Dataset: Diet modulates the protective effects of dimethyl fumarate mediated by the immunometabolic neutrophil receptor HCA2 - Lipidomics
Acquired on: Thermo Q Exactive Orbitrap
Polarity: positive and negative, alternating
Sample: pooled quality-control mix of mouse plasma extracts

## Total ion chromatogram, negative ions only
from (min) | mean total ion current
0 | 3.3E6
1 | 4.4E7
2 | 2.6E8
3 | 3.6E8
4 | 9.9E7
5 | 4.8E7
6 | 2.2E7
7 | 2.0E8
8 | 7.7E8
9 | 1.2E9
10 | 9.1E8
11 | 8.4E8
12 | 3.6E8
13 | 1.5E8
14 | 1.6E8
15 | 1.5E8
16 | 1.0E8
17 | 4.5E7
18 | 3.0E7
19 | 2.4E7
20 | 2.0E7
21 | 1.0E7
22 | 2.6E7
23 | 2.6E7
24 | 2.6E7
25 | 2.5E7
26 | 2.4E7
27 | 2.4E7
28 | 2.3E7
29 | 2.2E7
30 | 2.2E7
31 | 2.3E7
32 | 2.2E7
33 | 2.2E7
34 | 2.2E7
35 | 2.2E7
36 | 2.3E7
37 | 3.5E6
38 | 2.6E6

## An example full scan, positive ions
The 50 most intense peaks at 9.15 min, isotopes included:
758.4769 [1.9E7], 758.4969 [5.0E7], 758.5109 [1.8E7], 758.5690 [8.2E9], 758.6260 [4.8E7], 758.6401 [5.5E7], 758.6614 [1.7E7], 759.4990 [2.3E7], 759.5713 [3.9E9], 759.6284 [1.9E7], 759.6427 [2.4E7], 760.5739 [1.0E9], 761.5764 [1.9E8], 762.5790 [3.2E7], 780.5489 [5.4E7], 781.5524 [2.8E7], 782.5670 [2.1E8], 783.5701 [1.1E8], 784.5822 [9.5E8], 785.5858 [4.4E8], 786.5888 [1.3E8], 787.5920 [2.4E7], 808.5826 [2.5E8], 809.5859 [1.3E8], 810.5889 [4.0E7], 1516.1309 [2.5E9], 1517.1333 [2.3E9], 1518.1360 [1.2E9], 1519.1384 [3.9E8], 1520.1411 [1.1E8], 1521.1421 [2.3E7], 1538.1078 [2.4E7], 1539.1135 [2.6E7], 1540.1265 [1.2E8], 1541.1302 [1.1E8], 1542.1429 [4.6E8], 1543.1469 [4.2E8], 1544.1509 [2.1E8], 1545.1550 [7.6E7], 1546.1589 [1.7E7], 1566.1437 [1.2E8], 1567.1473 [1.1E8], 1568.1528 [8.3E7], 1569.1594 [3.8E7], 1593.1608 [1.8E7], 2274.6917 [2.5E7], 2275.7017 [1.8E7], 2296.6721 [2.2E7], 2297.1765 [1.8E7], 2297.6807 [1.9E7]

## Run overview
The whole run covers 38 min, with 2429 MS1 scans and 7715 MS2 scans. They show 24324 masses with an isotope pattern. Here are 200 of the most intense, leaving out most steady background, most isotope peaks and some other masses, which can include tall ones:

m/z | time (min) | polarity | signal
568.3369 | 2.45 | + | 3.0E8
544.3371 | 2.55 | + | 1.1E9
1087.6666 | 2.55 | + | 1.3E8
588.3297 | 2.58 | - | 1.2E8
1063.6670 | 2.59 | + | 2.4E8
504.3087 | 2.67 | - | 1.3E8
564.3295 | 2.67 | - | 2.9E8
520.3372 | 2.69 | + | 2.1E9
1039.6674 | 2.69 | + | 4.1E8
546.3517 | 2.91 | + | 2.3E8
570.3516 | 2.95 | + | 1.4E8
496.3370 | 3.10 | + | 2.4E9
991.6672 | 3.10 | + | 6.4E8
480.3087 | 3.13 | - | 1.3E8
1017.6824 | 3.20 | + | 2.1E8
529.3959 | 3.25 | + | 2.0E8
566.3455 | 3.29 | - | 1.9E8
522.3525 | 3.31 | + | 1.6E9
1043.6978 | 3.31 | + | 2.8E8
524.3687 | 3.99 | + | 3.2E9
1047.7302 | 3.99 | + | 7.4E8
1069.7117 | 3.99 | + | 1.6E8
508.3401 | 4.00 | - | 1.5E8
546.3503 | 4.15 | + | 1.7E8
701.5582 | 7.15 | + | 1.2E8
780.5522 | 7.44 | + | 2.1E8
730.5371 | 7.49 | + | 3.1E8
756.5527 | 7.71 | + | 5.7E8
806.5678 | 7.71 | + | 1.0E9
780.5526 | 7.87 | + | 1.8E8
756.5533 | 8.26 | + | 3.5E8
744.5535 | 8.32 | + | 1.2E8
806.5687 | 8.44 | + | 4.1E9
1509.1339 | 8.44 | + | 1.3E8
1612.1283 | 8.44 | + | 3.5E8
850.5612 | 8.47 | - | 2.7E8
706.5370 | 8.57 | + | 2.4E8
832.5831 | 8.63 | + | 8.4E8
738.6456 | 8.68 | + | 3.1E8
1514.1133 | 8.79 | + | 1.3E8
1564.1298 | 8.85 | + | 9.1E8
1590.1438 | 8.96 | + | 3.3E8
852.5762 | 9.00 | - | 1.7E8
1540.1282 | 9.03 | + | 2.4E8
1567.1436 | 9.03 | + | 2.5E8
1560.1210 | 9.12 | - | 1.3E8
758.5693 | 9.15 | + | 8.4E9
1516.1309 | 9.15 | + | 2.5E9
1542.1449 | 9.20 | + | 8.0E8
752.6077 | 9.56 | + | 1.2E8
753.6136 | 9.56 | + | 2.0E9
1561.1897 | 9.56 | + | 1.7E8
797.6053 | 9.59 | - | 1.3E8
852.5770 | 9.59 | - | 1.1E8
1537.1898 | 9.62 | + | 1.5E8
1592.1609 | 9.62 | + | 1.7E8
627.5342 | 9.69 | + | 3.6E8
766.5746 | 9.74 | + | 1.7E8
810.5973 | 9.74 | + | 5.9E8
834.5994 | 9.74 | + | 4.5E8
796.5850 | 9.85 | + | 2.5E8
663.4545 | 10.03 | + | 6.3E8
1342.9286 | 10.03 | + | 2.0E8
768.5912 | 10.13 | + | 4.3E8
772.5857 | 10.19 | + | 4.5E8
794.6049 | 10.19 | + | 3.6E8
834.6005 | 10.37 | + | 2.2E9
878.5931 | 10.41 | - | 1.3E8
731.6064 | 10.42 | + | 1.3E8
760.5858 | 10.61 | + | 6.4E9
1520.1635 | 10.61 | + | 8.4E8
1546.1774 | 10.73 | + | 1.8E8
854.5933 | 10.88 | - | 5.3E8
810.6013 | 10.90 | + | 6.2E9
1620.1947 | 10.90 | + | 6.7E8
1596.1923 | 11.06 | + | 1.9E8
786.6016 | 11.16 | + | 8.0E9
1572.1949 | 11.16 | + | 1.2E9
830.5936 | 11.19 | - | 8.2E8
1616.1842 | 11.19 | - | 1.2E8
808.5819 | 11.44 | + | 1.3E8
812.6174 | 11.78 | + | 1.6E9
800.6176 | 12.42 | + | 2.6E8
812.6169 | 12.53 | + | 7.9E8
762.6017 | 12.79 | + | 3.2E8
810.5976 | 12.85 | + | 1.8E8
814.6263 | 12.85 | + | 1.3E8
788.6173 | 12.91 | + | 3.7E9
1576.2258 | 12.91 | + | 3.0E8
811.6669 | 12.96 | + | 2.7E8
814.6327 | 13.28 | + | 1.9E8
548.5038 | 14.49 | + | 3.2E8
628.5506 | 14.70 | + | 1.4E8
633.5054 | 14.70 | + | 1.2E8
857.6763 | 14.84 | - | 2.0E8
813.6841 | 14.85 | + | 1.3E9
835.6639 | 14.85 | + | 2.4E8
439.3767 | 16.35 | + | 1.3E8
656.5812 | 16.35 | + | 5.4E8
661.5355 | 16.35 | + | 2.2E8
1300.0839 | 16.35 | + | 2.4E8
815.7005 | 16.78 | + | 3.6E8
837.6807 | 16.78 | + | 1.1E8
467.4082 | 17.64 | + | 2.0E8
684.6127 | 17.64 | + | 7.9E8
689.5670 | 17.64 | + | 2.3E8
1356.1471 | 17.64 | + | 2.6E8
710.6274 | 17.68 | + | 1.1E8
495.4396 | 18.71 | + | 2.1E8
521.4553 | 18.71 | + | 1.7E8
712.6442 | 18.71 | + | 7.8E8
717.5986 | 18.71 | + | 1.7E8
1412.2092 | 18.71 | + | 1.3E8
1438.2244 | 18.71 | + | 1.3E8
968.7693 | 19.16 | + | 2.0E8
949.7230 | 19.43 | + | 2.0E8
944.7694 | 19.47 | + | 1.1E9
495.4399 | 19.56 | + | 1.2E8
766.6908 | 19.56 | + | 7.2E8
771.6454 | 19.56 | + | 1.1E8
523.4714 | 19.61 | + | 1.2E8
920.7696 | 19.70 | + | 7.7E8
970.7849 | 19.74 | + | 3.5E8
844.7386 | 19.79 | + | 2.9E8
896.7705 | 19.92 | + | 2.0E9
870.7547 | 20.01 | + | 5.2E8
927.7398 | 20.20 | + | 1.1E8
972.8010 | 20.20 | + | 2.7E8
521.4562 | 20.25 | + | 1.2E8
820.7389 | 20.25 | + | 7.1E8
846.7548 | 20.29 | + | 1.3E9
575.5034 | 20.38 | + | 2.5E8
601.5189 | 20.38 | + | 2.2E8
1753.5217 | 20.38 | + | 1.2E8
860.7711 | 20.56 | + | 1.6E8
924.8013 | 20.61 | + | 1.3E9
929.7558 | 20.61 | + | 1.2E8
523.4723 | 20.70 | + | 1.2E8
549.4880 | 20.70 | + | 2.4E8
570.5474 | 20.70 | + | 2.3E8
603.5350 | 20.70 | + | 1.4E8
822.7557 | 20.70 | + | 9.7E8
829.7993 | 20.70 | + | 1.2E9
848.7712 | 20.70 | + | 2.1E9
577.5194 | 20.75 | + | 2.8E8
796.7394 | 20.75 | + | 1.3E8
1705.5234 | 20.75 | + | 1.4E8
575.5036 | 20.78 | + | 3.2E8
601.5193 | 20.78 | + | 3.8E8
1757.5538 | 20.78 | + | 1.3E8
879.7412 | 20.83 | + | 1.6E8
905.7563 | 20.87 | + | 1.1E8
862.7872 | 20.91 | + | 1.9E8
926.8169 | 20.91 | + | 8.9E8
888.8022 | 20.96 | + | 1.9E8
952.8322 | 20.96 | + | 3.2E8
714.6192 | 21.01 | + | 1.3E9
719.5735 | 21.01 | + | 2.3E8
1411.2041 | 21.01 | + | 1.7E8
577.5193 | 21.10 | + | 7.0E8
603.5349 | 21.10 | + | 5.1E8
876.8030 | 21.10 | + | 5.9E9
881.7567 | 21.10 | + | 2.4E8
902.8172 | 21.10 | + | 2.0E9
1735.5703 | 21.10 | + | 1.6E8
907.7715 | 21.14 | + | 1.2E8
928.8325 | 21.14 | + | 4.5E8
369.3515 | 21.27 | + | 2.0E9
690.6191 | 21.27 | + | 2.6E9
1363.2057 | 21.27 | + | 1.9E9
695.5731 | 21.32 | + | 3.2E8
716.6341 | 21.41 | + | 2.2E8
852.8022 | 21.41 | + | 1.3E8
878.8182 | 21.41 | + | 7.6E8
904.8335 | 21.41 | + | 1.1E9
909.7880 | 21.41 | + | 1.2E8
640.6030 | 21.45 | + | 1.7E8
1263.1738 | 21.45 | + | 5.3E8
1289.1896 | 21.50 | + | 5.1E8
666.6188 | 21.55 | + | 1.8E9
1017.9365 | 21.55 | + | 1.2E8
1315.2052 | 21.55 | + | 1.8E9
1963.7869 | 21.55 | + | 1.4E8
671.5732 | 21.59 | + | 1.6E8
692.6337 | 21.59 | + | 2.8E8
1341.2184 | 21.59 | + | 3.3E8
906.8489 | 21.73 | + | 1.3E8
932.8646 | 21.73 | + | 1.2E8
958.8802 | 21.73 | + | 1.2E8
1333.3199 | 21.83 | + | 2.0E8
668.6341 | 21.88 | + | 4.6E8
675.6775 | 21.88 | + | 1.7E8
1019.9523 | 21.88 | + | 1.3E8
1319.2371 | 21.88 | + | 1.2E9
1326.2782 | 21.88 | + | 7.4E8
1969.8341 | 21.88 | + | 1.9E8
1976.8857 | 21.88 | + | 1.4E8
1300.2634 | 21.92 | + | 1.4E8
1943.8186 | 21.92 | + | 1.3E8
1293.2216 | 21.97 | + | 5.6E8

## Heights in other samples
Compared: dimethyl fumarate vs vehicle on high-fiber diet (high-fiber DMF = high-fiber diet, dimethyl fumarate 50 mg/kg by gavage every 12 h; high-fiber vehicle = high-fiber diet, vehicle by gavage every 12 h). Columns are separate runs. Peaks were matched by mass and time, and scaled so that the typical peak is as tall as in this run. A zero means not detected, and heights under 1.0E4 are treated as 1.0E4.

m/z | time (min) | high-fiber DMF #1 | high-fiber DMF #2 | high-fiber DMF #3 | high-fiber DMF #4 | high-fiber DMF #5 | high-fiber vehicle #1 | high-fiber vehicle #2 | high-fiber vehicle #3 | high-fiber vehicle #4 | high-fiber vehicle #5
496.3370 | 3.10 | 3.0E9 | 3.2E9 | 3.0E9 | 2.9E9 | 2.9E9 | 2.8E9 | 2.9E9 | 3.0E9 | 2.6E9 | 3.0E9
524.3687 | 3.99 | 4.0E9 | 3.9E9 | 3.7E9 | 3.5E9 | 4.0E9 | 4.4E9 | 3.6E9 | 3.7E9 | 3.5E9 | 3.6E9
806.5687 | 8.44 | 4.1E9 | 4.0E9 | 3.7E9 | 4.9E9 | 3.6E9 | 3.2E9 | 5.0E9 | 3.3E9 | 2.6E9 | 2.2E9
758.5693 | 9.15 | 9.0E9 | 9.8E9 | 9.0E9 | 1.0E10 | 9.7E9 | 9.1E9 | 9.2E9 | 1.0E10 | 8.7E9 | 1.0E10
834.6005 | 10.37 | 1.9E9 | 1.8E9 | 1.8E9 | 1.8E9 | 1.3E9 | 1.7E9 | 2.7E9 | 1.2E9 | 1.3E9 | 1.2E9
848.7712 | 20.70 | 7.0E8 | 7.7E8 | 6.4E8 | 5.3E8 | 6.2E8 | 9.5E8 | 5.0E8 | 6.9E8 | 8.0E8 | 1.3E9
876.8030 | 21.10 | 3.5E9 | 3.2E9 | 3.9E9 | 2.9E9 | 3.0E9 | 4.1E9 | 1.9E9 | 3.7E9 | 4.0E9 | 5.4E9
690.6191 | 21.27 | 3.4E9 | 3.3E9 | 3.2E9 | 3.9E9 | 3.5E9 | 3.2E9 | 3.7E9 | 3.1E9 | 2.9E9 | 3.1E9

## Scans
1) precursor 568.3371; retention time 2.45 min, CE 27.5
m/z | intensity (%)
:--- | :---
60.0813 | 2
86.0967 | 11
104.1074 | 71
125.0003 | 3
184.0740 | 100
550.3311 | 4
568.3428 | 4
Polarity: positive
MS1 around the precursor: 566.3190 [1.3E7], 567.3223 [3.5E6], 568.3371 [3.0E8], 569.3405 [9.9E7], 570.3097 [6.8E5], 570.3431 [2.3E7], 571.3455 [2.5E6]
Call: Lipid: LPC 22:6 (C30H50NO7P, [M+H]+). The chain is known only by its carbons and double bonds.
Peak formulas, by exact mass: 568.3428 C30H51NO7P+ precursor; 550.3311 C30H49NO6P+; 184.0740 C5H15NO4P+; 104.1074 C5H14NO+; 86.0967 C5H12N+

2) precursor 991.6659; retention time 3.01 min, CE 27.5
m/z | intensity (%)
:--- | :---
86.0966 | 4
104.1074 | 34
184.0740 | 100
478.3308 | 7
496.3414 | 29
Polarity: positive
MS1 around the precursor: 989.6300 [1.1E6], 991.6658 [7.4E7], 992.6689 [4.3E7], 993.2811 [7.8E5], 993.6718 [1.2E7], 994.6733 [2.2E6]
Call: A weak lead: LPC 16:0, C24H50NO7P, [2M+H]+. This ion alone may not settle the call.
Peak formulas, by exact mass: 184.0740 C5H15NO4P+; 104.1074 C5H14NO+

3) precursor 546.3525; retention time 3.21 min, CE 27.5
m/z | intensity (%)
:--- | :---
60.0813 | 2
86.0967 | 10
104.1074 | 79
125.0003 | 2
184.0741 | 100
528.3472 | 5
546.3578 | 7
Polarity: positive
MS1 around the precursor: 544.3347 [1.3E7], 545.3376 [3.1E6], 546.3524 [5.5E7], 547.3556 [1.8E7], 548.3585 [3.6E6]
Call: [M+H]+ of LPC 20:3, C28H52NO7P (rule-based lipid annotation). The chain is known only by its carbons and double bonds.
Peak formulas, by exact mass: 546.3578 C28H53NO7P+ precursor; 528.3472 C28H51NO6P+; 184.0741 C5H15NO4P+; 104.1074 C5H14NO+; 86.0967 C5H12N+

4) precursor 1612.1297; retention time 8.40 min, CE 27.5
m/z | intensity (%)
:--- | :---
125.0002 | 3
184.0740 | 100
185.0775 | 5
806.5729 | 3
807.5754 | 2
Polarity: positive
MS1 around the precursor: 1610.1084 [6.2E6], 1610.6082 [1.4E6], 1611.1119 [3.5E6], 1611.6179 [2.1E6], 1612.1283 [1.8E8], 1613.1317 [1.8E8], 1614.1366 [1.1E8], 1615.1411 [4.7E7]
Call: Likely the lipid PC 38:6 (C46H80NO8P, [2M+H]+). This ion alone may not settle the call.
Peak formulas, by exact mass: 184.0740 C5H15NO4P+

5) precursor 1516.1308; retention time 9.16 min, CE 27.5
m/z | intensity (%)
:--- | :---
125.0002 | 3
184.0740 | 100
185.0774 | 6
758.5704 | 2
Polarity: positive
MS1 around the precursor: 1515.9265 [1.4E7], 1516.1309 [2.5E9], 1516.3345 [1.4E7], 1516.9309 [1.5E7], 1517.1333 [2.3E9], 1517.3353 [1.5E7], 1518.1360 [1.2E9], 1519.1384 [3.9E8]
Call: [2M+H]+ of PC 34:2, C42H80NO8P. This ion alone may not settle the call.
Peak formulas, by exact mass: 184.0740 C5H15NO4P+

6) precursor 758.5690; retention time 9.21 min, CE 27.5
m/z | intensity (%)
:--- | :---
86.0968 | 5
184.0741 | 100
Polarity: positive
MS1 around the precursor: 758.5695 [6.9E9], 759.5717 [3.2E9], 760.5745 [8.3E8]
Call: Elutes with scan 5, and the two masses fit one molecule, C42H80NO8P, as [2M+H]+ there and [M+H]+ here. [M+H]+ of PC 34:2, C42H80NO8P.
Peak formulas, by exact mass: 184.0741 C5H15NO4P+; 86.0968 C5H12N+

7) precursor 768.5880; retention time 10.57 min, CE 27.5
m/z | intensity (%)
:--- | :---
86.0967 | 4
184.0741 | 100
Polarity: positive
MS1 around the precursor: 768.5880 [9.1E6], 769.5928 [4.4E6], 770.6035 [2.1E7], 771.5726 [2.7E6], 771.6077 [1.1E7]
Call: Lipid: PC O-36:4 (C44H82NO7P, [M+H]+). Only the total of carbons and double bonds is known.
Peak formulas, by exact mass: 184.0741 C5H15NO4P+

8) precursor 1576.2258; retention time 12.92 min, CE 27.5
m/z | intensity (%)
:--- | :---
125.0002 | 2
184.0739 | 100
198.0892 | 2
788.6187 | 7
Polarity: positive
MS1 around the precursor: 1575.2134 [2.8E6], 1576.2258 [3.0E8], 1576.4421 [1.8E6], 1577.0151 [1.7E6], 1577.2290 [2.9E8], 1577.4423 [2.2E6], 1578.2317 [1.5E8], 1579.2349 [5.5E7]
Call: [2M+H]+ of PC 36:1, C44H86NO8P. This ion alone may not settle the call.
Peak formulas, by exact mass: 184.0739 C5H15NO4P+

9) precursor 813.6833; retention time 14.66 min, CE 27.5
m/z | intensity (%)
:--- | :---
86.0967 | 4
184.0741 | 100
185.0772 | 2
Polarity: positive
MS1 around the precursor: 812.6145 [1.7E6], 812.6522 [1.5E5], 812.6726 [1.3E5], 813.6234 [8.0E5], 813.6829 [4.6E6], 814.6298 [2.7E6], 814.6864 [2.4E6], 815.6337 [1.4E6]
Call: Level 3: SM 42:2;O2 | C47H93N2O6P | [M+H]+. Only the total of carbons and double bonds is known.
Peak formulas, by exact mass: 184.0741 C5H15NO4P+

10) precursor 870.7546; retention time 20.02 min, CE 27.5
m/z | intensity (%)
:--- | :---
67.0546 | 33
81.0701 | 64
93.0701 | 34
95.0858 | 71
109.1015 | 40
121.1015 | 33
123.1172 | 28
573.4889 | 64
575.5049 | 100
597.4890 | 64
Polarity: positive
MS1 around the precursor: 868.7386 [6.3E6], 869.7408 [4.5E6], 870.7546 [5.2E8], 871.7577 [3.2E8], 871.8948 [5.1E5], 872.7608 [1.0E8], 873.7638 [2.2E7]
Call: triacylglycerol; TG 52:5; C55H96O6; [M+NH4]+.
Peak formulas, by exact mass: 597.4890 C39H65O4+; 575.5049 C37H67O4+; 573.4889 C37H65O4+; 123.1172 C9H15+; 121.1015 C9H13+; 109.1015 C8H13+; 95.0858 C7H11+; 93.0701 C7H9+; 81.0701 C6H9+; 67.0546 C5H7+

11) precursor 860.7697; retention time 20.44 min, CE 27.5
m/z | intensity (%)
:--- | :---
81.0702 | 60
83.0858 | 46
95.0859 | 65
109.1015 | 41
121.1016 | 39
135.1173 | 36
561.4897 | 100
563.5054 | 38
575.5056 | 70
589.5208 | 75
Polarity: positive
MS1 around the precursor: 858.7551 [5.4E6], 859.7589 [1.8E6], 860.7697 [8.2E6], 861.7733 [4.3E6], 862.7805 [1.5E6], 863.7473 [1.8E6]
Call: triacylglycerol; TG 51:3; C54H98O6; [M+NH4]+. Sum composition; the individual chains are not resolved.
Peak formulas, by exact mass: 589.5208 C38H69O4+; 575.5056 C37H67O4+; 563.5054 C36H67O4+; 561.4897 C36H65O4+; 135.1173 C10H15+; 121.1016 C9H13+; 109.1015 C8H13+; 95.0859 C7H11+; 83.0858 C6H11+; 81.0702 C6H9+

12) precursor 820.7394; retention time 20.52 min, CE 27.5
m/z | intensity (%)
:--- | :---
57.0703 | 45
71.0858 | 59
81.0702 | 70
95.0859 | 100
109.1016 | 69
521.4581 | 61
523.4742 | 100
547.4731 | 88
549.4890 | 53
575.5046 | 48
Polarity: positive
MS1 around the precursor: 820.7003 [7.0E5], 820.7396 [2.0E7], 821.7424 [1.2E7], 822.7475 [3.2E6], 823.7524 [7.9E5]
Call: [M+NH4]+ of TG 48:2, C51H94O6 (rule-based lipid annotation). Only the total of carbons and double bonds is known.
Peak formulas, by exact mass: 575.5046 C37H67O4+; 549.4890 C35H65O4+; 547.4731 C35H63O4+; 523.4742 C33H63O4+; 521.4581 C33H61O4+; 109.1016 C8H13+; 95.0859 C7H11+; 81.0702 C6H9+; 71.0858 C5H11+; 57.0703 C4H9+

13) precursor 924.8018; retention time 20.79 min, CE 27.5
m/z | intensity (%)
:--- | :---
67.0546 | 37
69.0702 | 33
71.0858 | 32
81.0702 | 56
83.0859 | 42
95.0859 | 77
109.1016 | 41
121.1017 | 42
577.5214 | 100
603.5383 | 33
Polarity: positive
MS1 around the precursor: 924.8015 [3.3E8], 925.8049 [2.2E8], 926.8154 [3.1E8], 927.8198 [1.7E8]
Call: Lipid: TG 56:6 (C59H102O6, [M+NH4]+). Sum composition; the individual chains are not resolved.
Peak formulas, by exact mass: 603.5383 C39H71O4+; 577.5214 C37H69O4+; 121.1017 C9H13+; 109.1016 C8H13+; 95.0859 C7H11+; 83.0859 C6H11+; 81.0702 C6H9+; 71.0858 C5H11+; 69.0702 C5H9+; 67.0546 C5H7+

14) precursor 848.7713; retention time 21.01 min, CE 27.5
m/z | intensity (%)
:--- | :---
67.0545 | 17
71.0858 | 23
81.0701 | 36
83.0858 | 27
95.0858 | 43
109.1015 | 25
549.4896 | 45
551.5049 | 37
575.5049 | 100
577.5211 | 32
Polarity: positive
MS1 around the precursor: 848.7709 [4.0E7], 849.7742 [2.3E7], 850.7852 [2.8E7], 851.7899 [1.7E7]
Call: [M+NH4]+ of TG 50:2, C53H98O6 (rule-based lipid annotation). Sum composition; the individual chains are not resolved.
Peak formulas, by exact mass: 577.5211 C37H69O4+; 575.5049 C37H67O4+; 551.5049 C35H67O4+; 549.4896 C35H65O4+; 109.1015 C8H13+; 95.0858 C7H11+; 83.0858 C6H11+; 81.0701 C6H9+; 71.0858 C5H11+; 67.0545 C5H7+

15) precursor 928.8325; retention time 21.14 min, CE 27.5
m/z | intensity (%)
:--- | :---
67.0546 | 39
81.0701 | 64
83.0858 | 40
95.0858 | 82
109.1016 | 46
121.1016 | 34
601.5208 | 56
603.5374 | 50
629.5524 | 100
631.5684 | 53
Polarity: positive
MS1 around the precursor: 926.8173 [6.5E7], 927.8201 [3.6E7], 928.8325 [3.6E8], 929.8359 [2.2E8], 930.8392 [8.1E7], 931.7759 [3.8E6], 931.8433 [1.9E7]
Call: Lipid: TG 56:4 (C59H106O6, [M+NH4]+).
Peak formulas, by exact mass: 631.5684 C41H75O4+; 629.5524 C41H73O4+; 603.5374 C39H71O4+; 601.5208 C39H69O4+; 121.1016 C9H13+; 109.1016 C8H13+; 95.0858 C7H11+; 83.0858 C6H11+; 81.0701 C6H9+; 67.0546 C5H7+

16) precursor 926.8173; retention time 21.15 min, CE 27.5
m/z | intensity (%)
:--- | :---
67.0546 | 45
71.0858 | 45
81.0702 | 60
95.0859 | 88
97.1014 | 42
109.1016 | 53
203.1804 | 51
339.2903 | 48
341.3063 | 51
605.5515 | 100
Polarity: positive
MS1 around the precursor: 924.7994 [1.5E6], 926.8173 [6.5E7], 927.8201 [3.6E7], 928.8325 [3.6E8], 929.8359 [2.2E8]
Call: Level 3: TG 56:5 | C59H104O6 | [M+NH4]+. Only the total of carbons and double bonds is known.
Peak formulas, by exact mass: 605.5515 C39H73O4+; 341.3063 C21H41O3+; 339.2903 C21H39O3+; 203.1804 C15H23+; 109.1016 C8H13+; 97.1014 C7H13+; 95.0859 C7H11+; 81.0702 C6H9+; 71.0858 C5H11+; 67.0546 C5H7+

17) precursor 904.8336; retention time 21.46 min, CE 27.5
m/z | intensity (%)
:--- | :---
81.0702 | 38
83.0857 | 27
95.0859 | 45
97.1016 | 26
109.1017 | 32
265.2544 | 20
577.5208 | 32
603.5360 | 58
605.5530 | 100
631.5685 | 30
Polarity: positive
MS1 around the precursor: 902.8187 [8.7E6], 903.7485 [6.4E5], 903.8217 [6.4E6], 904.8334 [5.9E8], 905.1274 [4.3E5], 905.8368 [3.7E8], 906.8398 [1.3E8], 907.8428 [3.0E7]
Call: Lipid: TG 54:2 (C57H106O6, [M+NH4]+). Sum composition; the individual chains are not resolved.
Peak formulas, by exact mass: 631.5685 C41H75O4+; 605.5530 C39H73O4+; 603.5360 C39H71O4+; 577.5208 C37H69O4+; 265.2544 C18H33O+; 109.1017 C8H13+; 97.1016 C7H13+; 95.0859 C7H11+; 83.0857 C6H11+; 81.0702 C6H9+

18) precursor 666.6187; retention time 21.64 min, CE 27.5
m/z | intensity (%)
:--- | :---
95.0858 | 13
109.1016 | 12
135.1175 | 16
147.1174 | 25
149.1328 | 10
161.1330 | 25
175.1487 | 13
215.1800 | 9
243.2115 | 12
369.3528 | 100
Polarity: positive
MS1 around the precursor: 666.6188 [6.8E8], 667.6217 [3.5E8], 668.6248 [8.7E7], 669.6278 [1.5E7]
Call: Lipid: CE 18:2 (C45H76O2, [M+NH4]+).
Peak formulas, by exact mass: 369.3528 C27H45+; 243.2115 C18H27+; 215.1800 C16H23+; 175.1487 C13H19+; 161.1330 C12H17+; 149.1328 C11H17+; 147.1174 C11H15+; 135.1175 C10H15+; 109.1016 C8H13+; 95.0858 C7H11+

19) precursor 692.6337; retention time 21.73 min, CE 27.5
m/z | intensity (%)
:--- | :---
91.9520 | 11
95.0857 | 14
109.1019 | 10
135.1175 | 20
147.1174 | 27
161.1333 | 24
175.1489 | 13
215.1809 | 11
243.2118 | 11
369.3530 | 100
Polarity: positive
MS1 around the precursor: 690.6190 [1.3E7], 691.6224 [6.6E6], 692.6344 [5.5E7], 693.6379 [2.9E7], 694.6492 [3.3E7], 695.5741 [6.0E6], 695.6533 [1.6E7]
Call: [M+NH4]+ of CE 20:3, C47H78O2 (rule-based lipid annotation).
Peak formulas, by exact mass: 369.3530 C27H45+; 243.2118 C18H27+; 215.1809 C16H23+; 175.1489 C13H19+; 161.1333 C12H17+; 147.1174 C11H15+; 135.1175 C10H15+; 109.1019 C8H13+; 95.0857 C7H11+

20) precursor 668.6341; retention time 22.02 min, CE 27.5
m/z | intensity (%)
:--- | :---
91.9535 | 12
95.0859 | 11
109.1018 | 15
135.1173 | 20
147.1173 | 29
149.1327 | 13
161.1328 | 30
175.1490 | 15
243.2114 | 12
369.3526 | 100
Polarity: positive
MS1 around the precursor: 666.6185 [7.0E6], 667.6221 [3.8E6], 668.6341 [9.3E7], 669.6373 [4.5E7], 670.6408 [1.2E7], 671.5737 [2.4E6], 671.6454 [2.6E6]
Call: Lipid: CE 18:1 (C45H78O2, [M+NH4]+). Double-bond position and branching are not determined.
Peak formulas, by exact mass: 369.3526 C27H45+; 243.2114 C18H27+; 175.1490 C13H19+; 161.1328 C12H17+; 149.1327 C11H17+; 147.1173 C11H15+; 135.1173 C10H15+; 109.1018 C8H13+; 95.0859 C7H11+

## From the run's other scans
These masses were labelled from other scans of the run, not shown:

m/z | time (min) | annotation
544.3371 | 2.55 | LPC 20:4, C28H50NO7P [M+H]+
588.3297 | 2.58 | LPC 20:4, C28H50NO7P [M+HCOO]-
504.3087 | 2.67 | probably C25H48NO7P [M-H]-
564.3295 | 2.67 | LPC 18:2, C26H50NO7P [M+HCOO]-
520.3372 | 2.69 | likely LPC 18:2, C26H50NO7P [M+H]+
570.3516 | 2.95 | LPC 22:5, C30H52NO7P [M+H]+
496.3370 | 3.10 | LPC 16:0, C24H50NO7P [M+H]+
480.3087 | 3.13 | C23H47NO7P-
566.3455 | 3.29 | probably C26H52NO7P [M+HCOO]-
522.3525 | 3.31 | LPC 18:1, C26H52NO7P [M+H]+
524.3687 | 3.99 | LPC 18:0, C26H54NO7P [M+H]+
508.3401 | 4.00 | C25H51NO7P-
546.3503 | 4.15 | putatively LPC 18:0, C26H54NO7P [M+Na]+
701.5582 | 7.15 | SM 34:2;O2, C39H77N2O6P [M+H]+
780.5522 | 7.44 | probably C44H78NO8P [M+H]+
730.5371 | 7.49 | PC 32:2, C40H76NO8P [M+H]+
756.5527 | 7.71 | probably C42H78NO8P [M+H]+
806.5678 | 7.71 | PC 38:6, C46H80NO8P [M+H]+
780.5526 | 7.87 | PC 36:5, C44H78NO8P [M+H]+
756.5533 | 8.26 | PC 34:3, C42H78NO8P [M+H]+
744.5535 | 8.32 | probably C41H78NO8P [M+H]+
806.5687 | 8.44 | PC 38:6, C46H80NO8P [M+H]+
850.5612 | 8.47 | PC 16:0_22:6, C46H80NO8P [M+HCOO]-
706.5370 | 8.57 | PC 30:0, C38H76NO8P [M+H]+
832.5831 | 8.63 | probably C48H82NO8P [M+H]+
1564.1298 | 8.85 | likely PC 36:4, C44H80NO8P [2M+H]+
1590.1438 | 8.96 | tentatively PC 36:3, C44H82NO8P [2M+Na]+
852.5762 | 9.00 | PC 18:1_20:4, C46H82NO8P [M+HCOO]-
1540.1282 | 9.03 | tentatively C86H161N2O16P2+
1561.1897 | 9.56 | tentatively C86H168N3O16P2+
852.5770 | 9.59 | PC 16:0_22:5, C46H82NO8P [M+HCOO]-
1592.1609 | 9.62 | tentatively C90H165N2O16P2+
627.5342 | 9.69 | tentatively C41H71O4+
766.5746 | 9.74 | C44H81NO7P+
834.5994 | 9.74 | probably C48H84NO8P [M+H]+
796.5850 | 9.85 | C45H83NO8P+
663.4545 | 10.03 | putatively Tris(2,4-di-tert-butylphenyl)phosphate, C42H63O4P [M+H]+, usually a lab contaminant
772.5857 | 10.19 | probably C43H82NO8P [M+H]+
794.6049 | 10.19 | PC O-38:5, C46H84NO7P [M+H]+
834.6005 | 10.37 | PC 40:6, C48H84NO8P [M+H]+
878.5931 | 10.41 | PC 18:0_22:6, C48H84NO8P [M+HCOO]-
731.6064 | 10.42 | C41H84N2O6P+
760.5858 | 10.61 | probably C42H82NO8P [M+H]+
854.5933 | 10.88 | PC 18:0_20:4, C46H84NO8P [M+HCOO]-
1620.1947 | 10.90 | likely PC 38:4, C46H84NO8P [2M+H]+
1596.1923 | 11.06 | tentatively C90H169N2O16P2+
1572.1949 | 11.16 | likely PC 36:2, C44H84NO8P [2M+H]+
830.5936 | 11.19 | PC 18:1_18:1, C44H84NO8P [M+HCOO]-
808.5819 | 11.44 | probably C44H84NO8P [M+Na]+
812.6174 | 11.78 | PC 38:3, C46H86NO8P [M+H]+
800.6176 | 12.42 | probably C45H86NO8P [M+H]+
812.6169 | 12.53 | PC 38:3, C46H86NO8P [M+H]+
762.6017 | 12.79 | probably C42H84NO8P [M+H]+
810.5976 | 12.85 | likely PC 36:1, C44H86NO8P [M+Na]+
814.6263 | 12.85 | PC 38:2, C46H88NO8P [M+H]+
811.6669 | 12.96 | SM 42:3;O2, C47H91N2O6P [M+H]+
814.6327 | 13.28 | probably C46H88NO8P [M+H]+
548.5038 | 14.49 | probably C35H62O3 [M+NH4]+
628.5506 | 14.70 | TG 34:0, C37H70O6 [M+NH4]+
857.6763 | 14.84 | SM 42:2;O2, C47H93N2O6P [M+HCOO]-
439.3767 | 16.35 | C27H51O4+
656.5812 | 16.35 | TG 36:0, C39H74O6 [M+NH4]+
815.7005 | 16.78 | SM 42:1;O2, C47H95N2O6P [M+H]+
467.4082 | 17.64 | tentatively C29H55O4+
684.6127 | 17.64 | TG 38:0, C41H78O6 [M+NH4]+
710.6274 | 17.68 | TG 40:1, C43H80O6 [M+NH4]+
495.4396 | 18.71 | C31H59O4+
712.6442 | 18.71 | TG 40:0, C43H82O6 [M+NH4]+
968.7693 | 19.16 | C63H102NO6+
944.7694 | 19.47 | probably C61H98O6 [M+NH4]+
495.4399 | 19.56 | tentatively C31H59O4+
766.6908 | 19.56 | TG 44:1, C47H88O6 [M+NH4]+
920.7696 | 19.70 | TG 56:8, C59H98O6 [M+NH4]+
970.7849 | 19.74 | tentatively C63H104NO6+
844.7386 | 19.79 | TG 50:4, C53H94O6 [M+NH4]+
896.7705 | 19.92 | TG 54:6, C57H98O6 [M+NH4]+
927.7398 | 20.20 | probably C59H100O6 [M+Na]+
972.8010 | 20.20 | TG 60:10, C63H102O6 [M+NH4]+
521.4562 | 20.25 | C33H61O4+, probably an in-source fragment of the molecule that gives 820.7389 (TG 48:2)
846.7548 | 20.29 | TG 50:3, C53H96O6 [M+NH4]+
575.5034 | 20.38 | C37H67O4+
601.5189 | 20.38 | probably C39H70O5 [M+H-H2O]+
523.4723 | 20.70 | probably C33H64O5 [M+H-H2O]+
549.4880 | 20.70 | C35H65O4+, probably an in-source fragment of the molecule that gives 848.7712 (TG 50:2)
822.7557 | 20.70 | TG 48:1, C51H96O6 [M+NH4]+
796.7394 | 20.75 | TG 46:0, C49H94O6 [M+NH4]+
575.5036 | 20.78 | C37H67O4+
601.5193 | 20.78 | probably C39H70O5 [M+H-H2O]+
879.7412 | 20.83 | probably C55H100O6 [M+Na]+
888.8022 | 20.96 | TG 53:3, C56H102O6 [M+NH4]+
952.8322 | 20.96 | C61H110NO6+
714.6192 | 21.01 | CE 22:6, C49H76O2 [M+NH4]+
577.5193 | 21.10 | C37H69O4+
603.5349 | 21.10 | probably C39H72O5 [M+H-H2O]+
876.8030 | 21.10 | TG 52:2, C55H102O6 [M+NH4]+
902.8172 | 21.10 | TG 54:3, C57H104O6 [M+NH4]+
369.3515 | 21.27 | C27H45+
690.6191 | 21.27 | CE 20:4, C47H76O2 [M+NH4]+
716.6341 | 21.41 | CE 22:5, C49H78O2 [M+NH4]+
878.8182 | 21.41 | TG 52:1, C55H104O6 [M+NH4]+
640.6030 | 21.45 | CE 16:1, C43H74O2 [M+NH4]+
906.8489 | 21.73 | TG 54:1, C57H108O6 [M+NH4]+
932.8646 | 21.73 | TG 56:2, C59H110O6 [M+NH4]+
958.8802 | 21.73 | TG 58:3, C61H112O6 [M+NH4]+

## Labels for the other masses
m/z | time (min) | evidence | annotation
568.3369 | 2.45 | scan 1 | LPC 22:6, C30H50NO7P [M+H]+
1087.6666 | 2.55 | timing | probably [2M+H]+ of the molecule that gives 544.3371 (LPC 20:4)
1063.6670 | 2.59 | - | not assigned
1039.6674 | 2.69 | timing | probably [2M+H]+ of the molecule that gives 520.3372 (likely LPC 18:2)
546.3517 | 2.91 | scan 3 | LPC 20:3, C28H52NO7P [M+H]+
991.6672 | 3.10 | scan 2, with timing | probably [2M+H]+ of the molecule that gives 496.3370 (LPC 16:0)
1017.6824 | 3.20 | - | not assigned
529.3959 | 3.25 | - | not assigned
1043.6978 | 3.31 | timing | probably [2M+H]+ of the molecule that gives 522.3525 (LPC 18:1)
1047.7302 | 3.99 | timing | probably [2M+H]+ of the molecule that gives 524.3687 (LPC 18:0)
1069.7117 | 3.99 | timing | probably [2M+Na]+ of the molecule that gives 524.3687 (LPC 18:0)
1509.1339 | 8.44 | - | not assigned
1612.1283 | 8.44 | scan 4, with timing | probably [2M+H]+ of the molecule that gives 806.5687 (PC 38:6)
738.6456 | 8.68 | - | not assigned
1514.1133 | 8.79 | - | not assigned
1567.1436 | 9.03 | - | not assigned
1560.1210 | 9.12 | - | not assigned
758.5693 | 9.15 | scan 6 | PC 34:2, C42H80NO8P [M+H]+
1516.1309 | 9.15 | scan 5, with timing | probably [2M+H]+ of the molecule that gives 758.5693 (PC 34:2)
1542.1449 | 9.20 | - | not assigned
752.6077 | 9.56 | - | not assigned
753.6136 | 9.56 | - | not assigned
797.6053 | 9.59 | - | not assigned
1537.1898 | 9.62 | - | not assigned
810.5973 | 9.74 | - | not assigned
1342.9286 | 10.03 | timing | probably [2M+NH4]+ of the molecule that gives 663.4545 (putatively Tris(2,4-di-tert-butylphenyl)phosphate), usually a lab contaminant
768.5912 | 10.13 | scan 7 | PC O-36:4, C44H82NO7P [M+H]+
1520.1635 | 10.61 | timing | probably [2M+H]+ of the molecule that gives 760.5858 (C42H82NO8P)
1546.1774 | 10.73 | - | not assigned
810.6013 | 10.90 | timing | probably [M+H]+ of the molecule that gives 1620.1947 (likely PC 38:4)
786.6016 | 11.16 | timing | probably [M+H]+ of the molecule that gives 1572.1949 (likely PC 36:2)
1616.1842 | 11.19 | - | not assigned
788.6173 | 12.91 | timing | probably [M+H]+ of the molecule that gives 810.5976 (likely PC 36:1)
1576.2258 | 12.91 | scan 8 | likely PC 36:1, C44H86NO8P [2M+H]+
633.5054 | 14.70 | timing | probably [M+Na]+ of the molecule that gives 628.5506 (TG 34:0)
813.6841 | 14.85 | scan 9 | SM 42:2;O2, C47H93N2O6P [M+H]+
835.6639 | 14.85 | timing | probably [M+Na]+ of the molecule that gives 813.6841 (SM 42:2;O2)
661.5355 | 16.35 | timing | probably [M+Na]+ of the molecule that gives 656.5812 (TG 36:0)
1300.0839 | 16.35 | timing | probably [2M+Na]+ of the molecule that gives 656.5812 (TG 36:0)
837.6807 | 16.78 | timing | probably [M+Na]+ of the molecule that gives 815.7005 (SM 42:1;O2)
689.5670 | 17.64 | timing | probably [M+Na]+ of the molecule that gives 684.6127 (TG 38:0)
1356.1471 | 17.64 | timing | probably [2M+Na]+ of the molecule that gives 684.6127 (TG 38:0)
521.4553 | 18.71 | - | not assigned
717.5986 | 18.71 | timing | probably [M+Na]+ of the molecule that gives 712.6442 (TG 40:0)
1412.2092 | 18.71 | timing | probably [2M+Na]+ of the molecule that gives 712.6442 (TG 40:0)
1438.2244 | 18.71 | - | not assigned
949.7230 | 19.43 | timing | probably [M+Na]+ of the molecule that gives 944.7694 (C61H98O6)
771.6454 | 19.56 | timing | probably [M+Na]+ of the molecule that gives 766.6908 (TG 44:1)
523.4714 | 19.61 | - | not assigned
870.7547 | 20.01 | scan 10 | TG 52:5, C55H96O6 [M+NH4]+
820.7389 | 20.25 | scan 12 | TG 48:2, C51H94O6 [M+NH4]+
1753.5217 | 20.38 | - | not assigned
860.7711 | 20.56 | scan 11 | TG 51:3, C54H98O6 [M+NH4]+
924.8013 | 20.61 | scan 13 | TG 56:6, C59H102O6 [M+NH4]+
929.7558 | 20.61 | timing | probably [M+Na]+ of the molecule that gives 924.8013 (TG 56:6)
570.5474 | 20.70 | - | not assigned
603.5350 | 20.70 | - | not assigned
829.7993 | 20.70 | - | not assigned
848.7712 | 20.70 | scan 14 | TG 50:2, C53H98O6 [M+NH4]+
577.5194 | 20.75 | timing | probably an in-source fragment of the molecule that gives 848.7712 (TG 50:2)
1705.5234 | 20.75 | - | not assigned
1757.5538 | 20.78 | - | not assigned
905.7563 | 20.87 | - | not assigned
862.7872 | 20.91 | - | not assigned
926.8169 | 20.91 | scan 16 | TG 56:5, C59H104O6 [M+NH4]+
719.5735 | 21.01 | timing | probably [M+Na]+ of the molecule that gives 714.6192 (CE 22:6)
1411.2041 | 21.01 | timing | probably [2M+NH4]+ of the molecule that gives 714.6192 (CE 22:6)
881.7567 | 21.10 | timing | probably [M+Na]+ of the molecule that gives 876.8030 (TG 52:2)
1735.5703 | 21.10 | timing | probably [2M+NH4]+ of the molecule that gives 876.8030 (TG 52:2)
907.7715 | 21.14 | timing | probably [M+Na]+ of the molecule that gives 902.8172 (TG 54:3)
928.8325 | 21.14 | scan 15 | TG 56:4, C59H106O6 [M+NH4]+
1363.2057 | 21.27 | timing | probably [2M+NH4]+ of the molecule that gives 690.6191 (CE 20:4)
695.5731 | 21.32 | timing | probably [M+Na]+ of the molecule that gives 690.6191 (CE 20:4)
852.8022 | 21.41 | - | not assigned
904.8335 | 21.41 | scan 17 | TG 54:2, C57H106O6 [M+NH4]+
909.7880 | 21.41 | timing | probably [M+Na]+ of the molecule that gives 904.8335 (TG 54:2)
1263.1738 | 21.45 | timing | probably [2M+NH4]+ of the molecule that gives 640.6030 (CE 16:1)
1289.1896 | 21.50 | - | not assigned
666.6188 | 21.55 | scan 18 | CE 18:2, C45H76O2 [M+NH4]+
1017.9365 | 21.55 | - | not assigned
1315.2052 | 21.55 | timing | probably [2M+NH4]+ of the molecule that gives 666.6188 (CE 18:2)
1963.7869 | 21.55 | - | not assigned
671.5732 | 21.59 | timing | probably [M+Na]+ of the molecule that gives 666.6188 (CE 18:2)
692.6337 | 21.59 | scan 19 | CE 20:3, C47H78O2 [M+NH4]+
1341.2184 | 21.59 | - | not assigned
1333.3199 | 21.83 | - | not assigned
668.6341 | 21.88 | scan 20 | CE 18:1, C45H78O2 [M+NH4]+
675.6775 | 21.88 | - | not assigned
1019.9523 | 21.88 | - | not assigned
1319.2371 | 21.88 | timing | probably [2M+NH4]+ of the molecule that gives 668.6341 (CE 18:1)
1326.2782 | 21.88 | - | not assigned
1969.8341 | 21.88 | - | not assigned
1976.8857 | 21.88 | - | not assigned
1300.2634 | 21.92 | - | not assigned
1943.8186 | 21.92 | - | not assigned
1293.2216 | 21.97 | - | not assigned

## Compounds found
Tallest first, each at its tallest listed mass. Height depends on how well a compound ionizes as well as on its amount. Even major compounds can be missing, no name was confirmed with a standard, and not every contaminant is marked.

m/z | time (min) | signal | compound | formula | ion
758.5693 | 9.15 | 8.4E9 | PC 34:2 | C42H80NO8P | [M+H]+
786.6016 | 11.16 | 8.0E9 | likely PC 36:2 | C44H84NO8P | probably [M+H]+
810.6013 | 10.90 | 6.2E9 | likely PC 38:4 | C46H84NO8P | probably [M+H]+
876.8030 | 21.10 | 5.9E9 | TG 52:2 | C55H102O6 | [M+NH4]+
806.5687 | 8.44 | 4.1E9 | PC 38:6 | C46H80NO8P | [M+H]+
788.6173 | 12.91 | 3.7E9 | likely PC 36:1 | C44H86NO8P | probably [M+H]+
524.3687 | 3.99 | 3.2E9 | LPC 18:0 | C26H54NO7P | [M+H]+
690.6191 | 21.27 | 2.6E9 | CE 20:4 | C47H76O2 | [M+NH4]+
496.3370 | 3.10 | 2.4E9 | LPC 16:0 | C24H50NO7P | [M+H]+
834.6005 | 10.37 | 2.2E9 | PC 40:6 | C48H84NO8P | [M+H]+
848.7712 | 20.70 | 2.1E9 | TG 50:2 | C53H98O6 | [M+NH4]+
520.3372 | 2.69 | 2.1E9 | likely LPC 18:2 | C26H50NO7P | [M+H]+
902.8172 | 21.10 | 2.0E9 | TG 54:3 | C57H104O6 | [M+NH4]+
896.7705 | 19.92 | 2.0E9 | TG 54:6 | C57H98O6 | [M+NH4]+
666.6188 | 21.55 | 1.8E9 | CE 18:2 | C45H76O2 | [M+NH4]+
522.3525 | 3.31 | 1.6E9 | LPC 18:1 | C26H52NO7P | [M+H]+
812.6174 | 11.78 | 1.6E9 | PC 38:3 | C46H86NO8P | [M+H]+
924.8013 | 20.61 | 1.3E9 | TG 56:6 | C59H102O6 | [M+NH4]+
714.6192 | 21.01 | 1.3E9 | CE 22:6 | C49H76O2 | [M+NH4]+
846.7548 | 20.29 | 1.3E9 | TG 50:3 | C53H96O6 | [M+NH4]+
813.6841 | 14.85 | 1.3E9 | SM 42:2;O2 | C47H93N2O6P | [M+H]+
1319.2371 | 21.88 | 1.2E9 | CE 18:1 | C45H78O2 | probably [2M+NH4]+
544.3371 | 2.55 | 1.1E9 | LPC 20:4 | C28H50NO7P | [M+H]+
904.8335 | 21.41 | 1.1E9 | TG 54:2 | C57H106O6 | [M+NH4]+
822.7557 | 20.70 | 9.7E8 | TG 48:1 | C51H96O6 | [M+NH4]+
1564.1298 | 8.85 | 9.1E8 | likely PC 36:4 | C44H80NO8P | [2M+H]+
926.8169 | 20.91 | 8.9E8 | TG 56:5 | C59H104O6 | [M+NH4]+
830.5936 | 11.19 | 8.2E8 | PC 18:1_18:1 | C44H84NO8P | [M+HCOO]-
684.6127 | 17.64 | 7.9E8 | TG 38:0 | C41H78O6 | [M+NH4]+
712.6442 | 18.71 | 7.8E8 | TG 40:0 | C43H82O6 | [M+NH4]+
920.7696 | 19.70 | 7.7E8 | TG 56:8 | C59H98O6 | [M+NH4]+
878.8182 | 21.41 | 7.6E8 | TG 52:1 | C55H104O6 | [M+NH4]+
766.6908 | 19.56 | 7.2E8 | TG 44:1 | C47H88O6 | [M+NH4]+
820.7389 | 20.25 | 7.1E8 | TG 48:2 | C51H94O6 | [M+NH4]+
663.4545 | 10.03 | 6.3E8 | putatively Tris(2,4-di-tert-butylphenyl)phosphate, usually a lab contaminant | C42H63O4P | [M+H]+
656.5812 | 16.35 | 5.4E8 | TG 36:0 | C39H74O6 | [M+NH4]+
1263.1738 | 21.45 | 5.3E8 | CE 16:1 | C43H74O2 | probably [2M+NH4]+
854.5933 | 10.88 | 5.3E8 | PC 18:0_20:4 | C46H84NO8P | [M+HCOO]-
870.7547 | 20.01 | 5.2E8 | TG 52:5 | C55H96O6 | [M+NH4]+
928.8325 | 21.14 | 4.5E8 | TG 56:4 | C59H106O6 | [M+NH4]+
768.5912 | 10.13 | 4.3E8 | PC O-36:4 | C44H82NO7P | [M+H]+
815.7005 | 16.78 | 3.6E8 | SM 42:1;O2 | C47H95N2O6P | [M+H]+
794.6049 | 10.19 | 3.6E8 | PC O-38:5 | C46H84NO7P | [M+H]+
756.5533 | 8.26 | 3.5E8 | PC 34:3 | C42H78NO8P | [M+H]+
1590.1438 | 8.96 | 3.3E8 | tentatively PC 36:3 | C44H82NO8P | [2M+Na]+
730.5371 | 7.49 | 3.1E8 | PC 32:2 | C40H76NO8P | [M+H]+
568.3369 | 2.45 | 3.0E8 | LPC 22:6 | C30H50NO7P | [M+H]+
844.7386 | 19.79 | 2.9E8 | TG 50:4 | C53H94O6 | [M+NH4]+
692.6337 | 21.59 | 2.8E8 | CE 20:3 | C47H78O2 | [M+NH4]+
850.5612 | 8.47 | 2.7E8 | PC 16:0_22:6 | C46H80NO8P | [M+HCOO]-
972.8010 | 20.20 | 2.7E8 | TG 60:10 | C63H102O6 | [M+NH4]+
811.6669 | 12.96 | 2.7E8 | SM 42:3;O2 | C47H91N2O6P | [M+H]+
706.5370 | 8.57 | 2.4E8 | PC 30:0 | C38H76NO8P | [M+H]+
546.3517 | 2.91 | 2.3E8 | LPC 20:3 | C28H52NO7P | [M+H]+
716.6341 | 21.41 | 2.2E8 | CE 22:5 | C49H78O2 | [M+NH4]+
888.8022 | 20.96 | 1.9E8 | TG 53:3 | C56H102O6 | [M+NH4]+
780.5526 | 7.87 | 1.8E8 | PC 36:5 | C44H78NO8P | [M+H]+
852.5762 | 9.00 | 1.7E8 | PC 18:1_20:4 | C46H82NO8P | [M+HCOO]-
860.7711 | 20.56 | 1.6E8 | TG 51:3 | C54H98O6 | [M+NH4]+
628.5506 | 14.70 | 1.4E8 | TG 34:0 | C37H70O6 | [M+NH4]+
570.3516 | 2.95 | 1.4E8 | LPC 22:5 | C30H52NO7P | [M+H]+

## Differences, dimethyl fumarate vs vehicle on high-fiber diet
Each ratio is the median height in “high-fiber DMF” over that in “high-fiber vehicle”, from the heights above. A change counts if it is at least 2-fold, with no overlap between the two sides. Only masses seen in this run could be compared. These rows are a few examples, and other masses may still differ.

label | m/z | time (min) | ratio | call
PC 40:6, C48H84NO8P [M+H]+ | 834.6005 | 10.37 | 1.4 | no clear change
PC 38:6, C46H80NO8P [M+H]+ | 806.5687 | 8.44 | 1.2 | no clear change
CE 20:4, C47H76O2 [M+NH4]+ | 690.6191 | 21.27 | 1.1 | no clear change
LPC 18:0, C26H54NO7P [M+H]+ | 524.3687 | 3.99 | 1.1 | no clear change
PC 34:2, C42H80NO8P [M+H]+ | 758.5693 | 9.15 | 1.1 | no clear change
LPC 16:0, C24H50NO7P [M+H]+ | 496.3370 | 3.10 | 1 | no clear change
TG 52:2, C55H102O6 [M+NH4]+ | 876.8030 | 21.10 | 0.8 | no clear change
TG 50:2, C53H98O6 [M+NH4]+ | 848.7712 | 20.70 | 0.8 | no clear change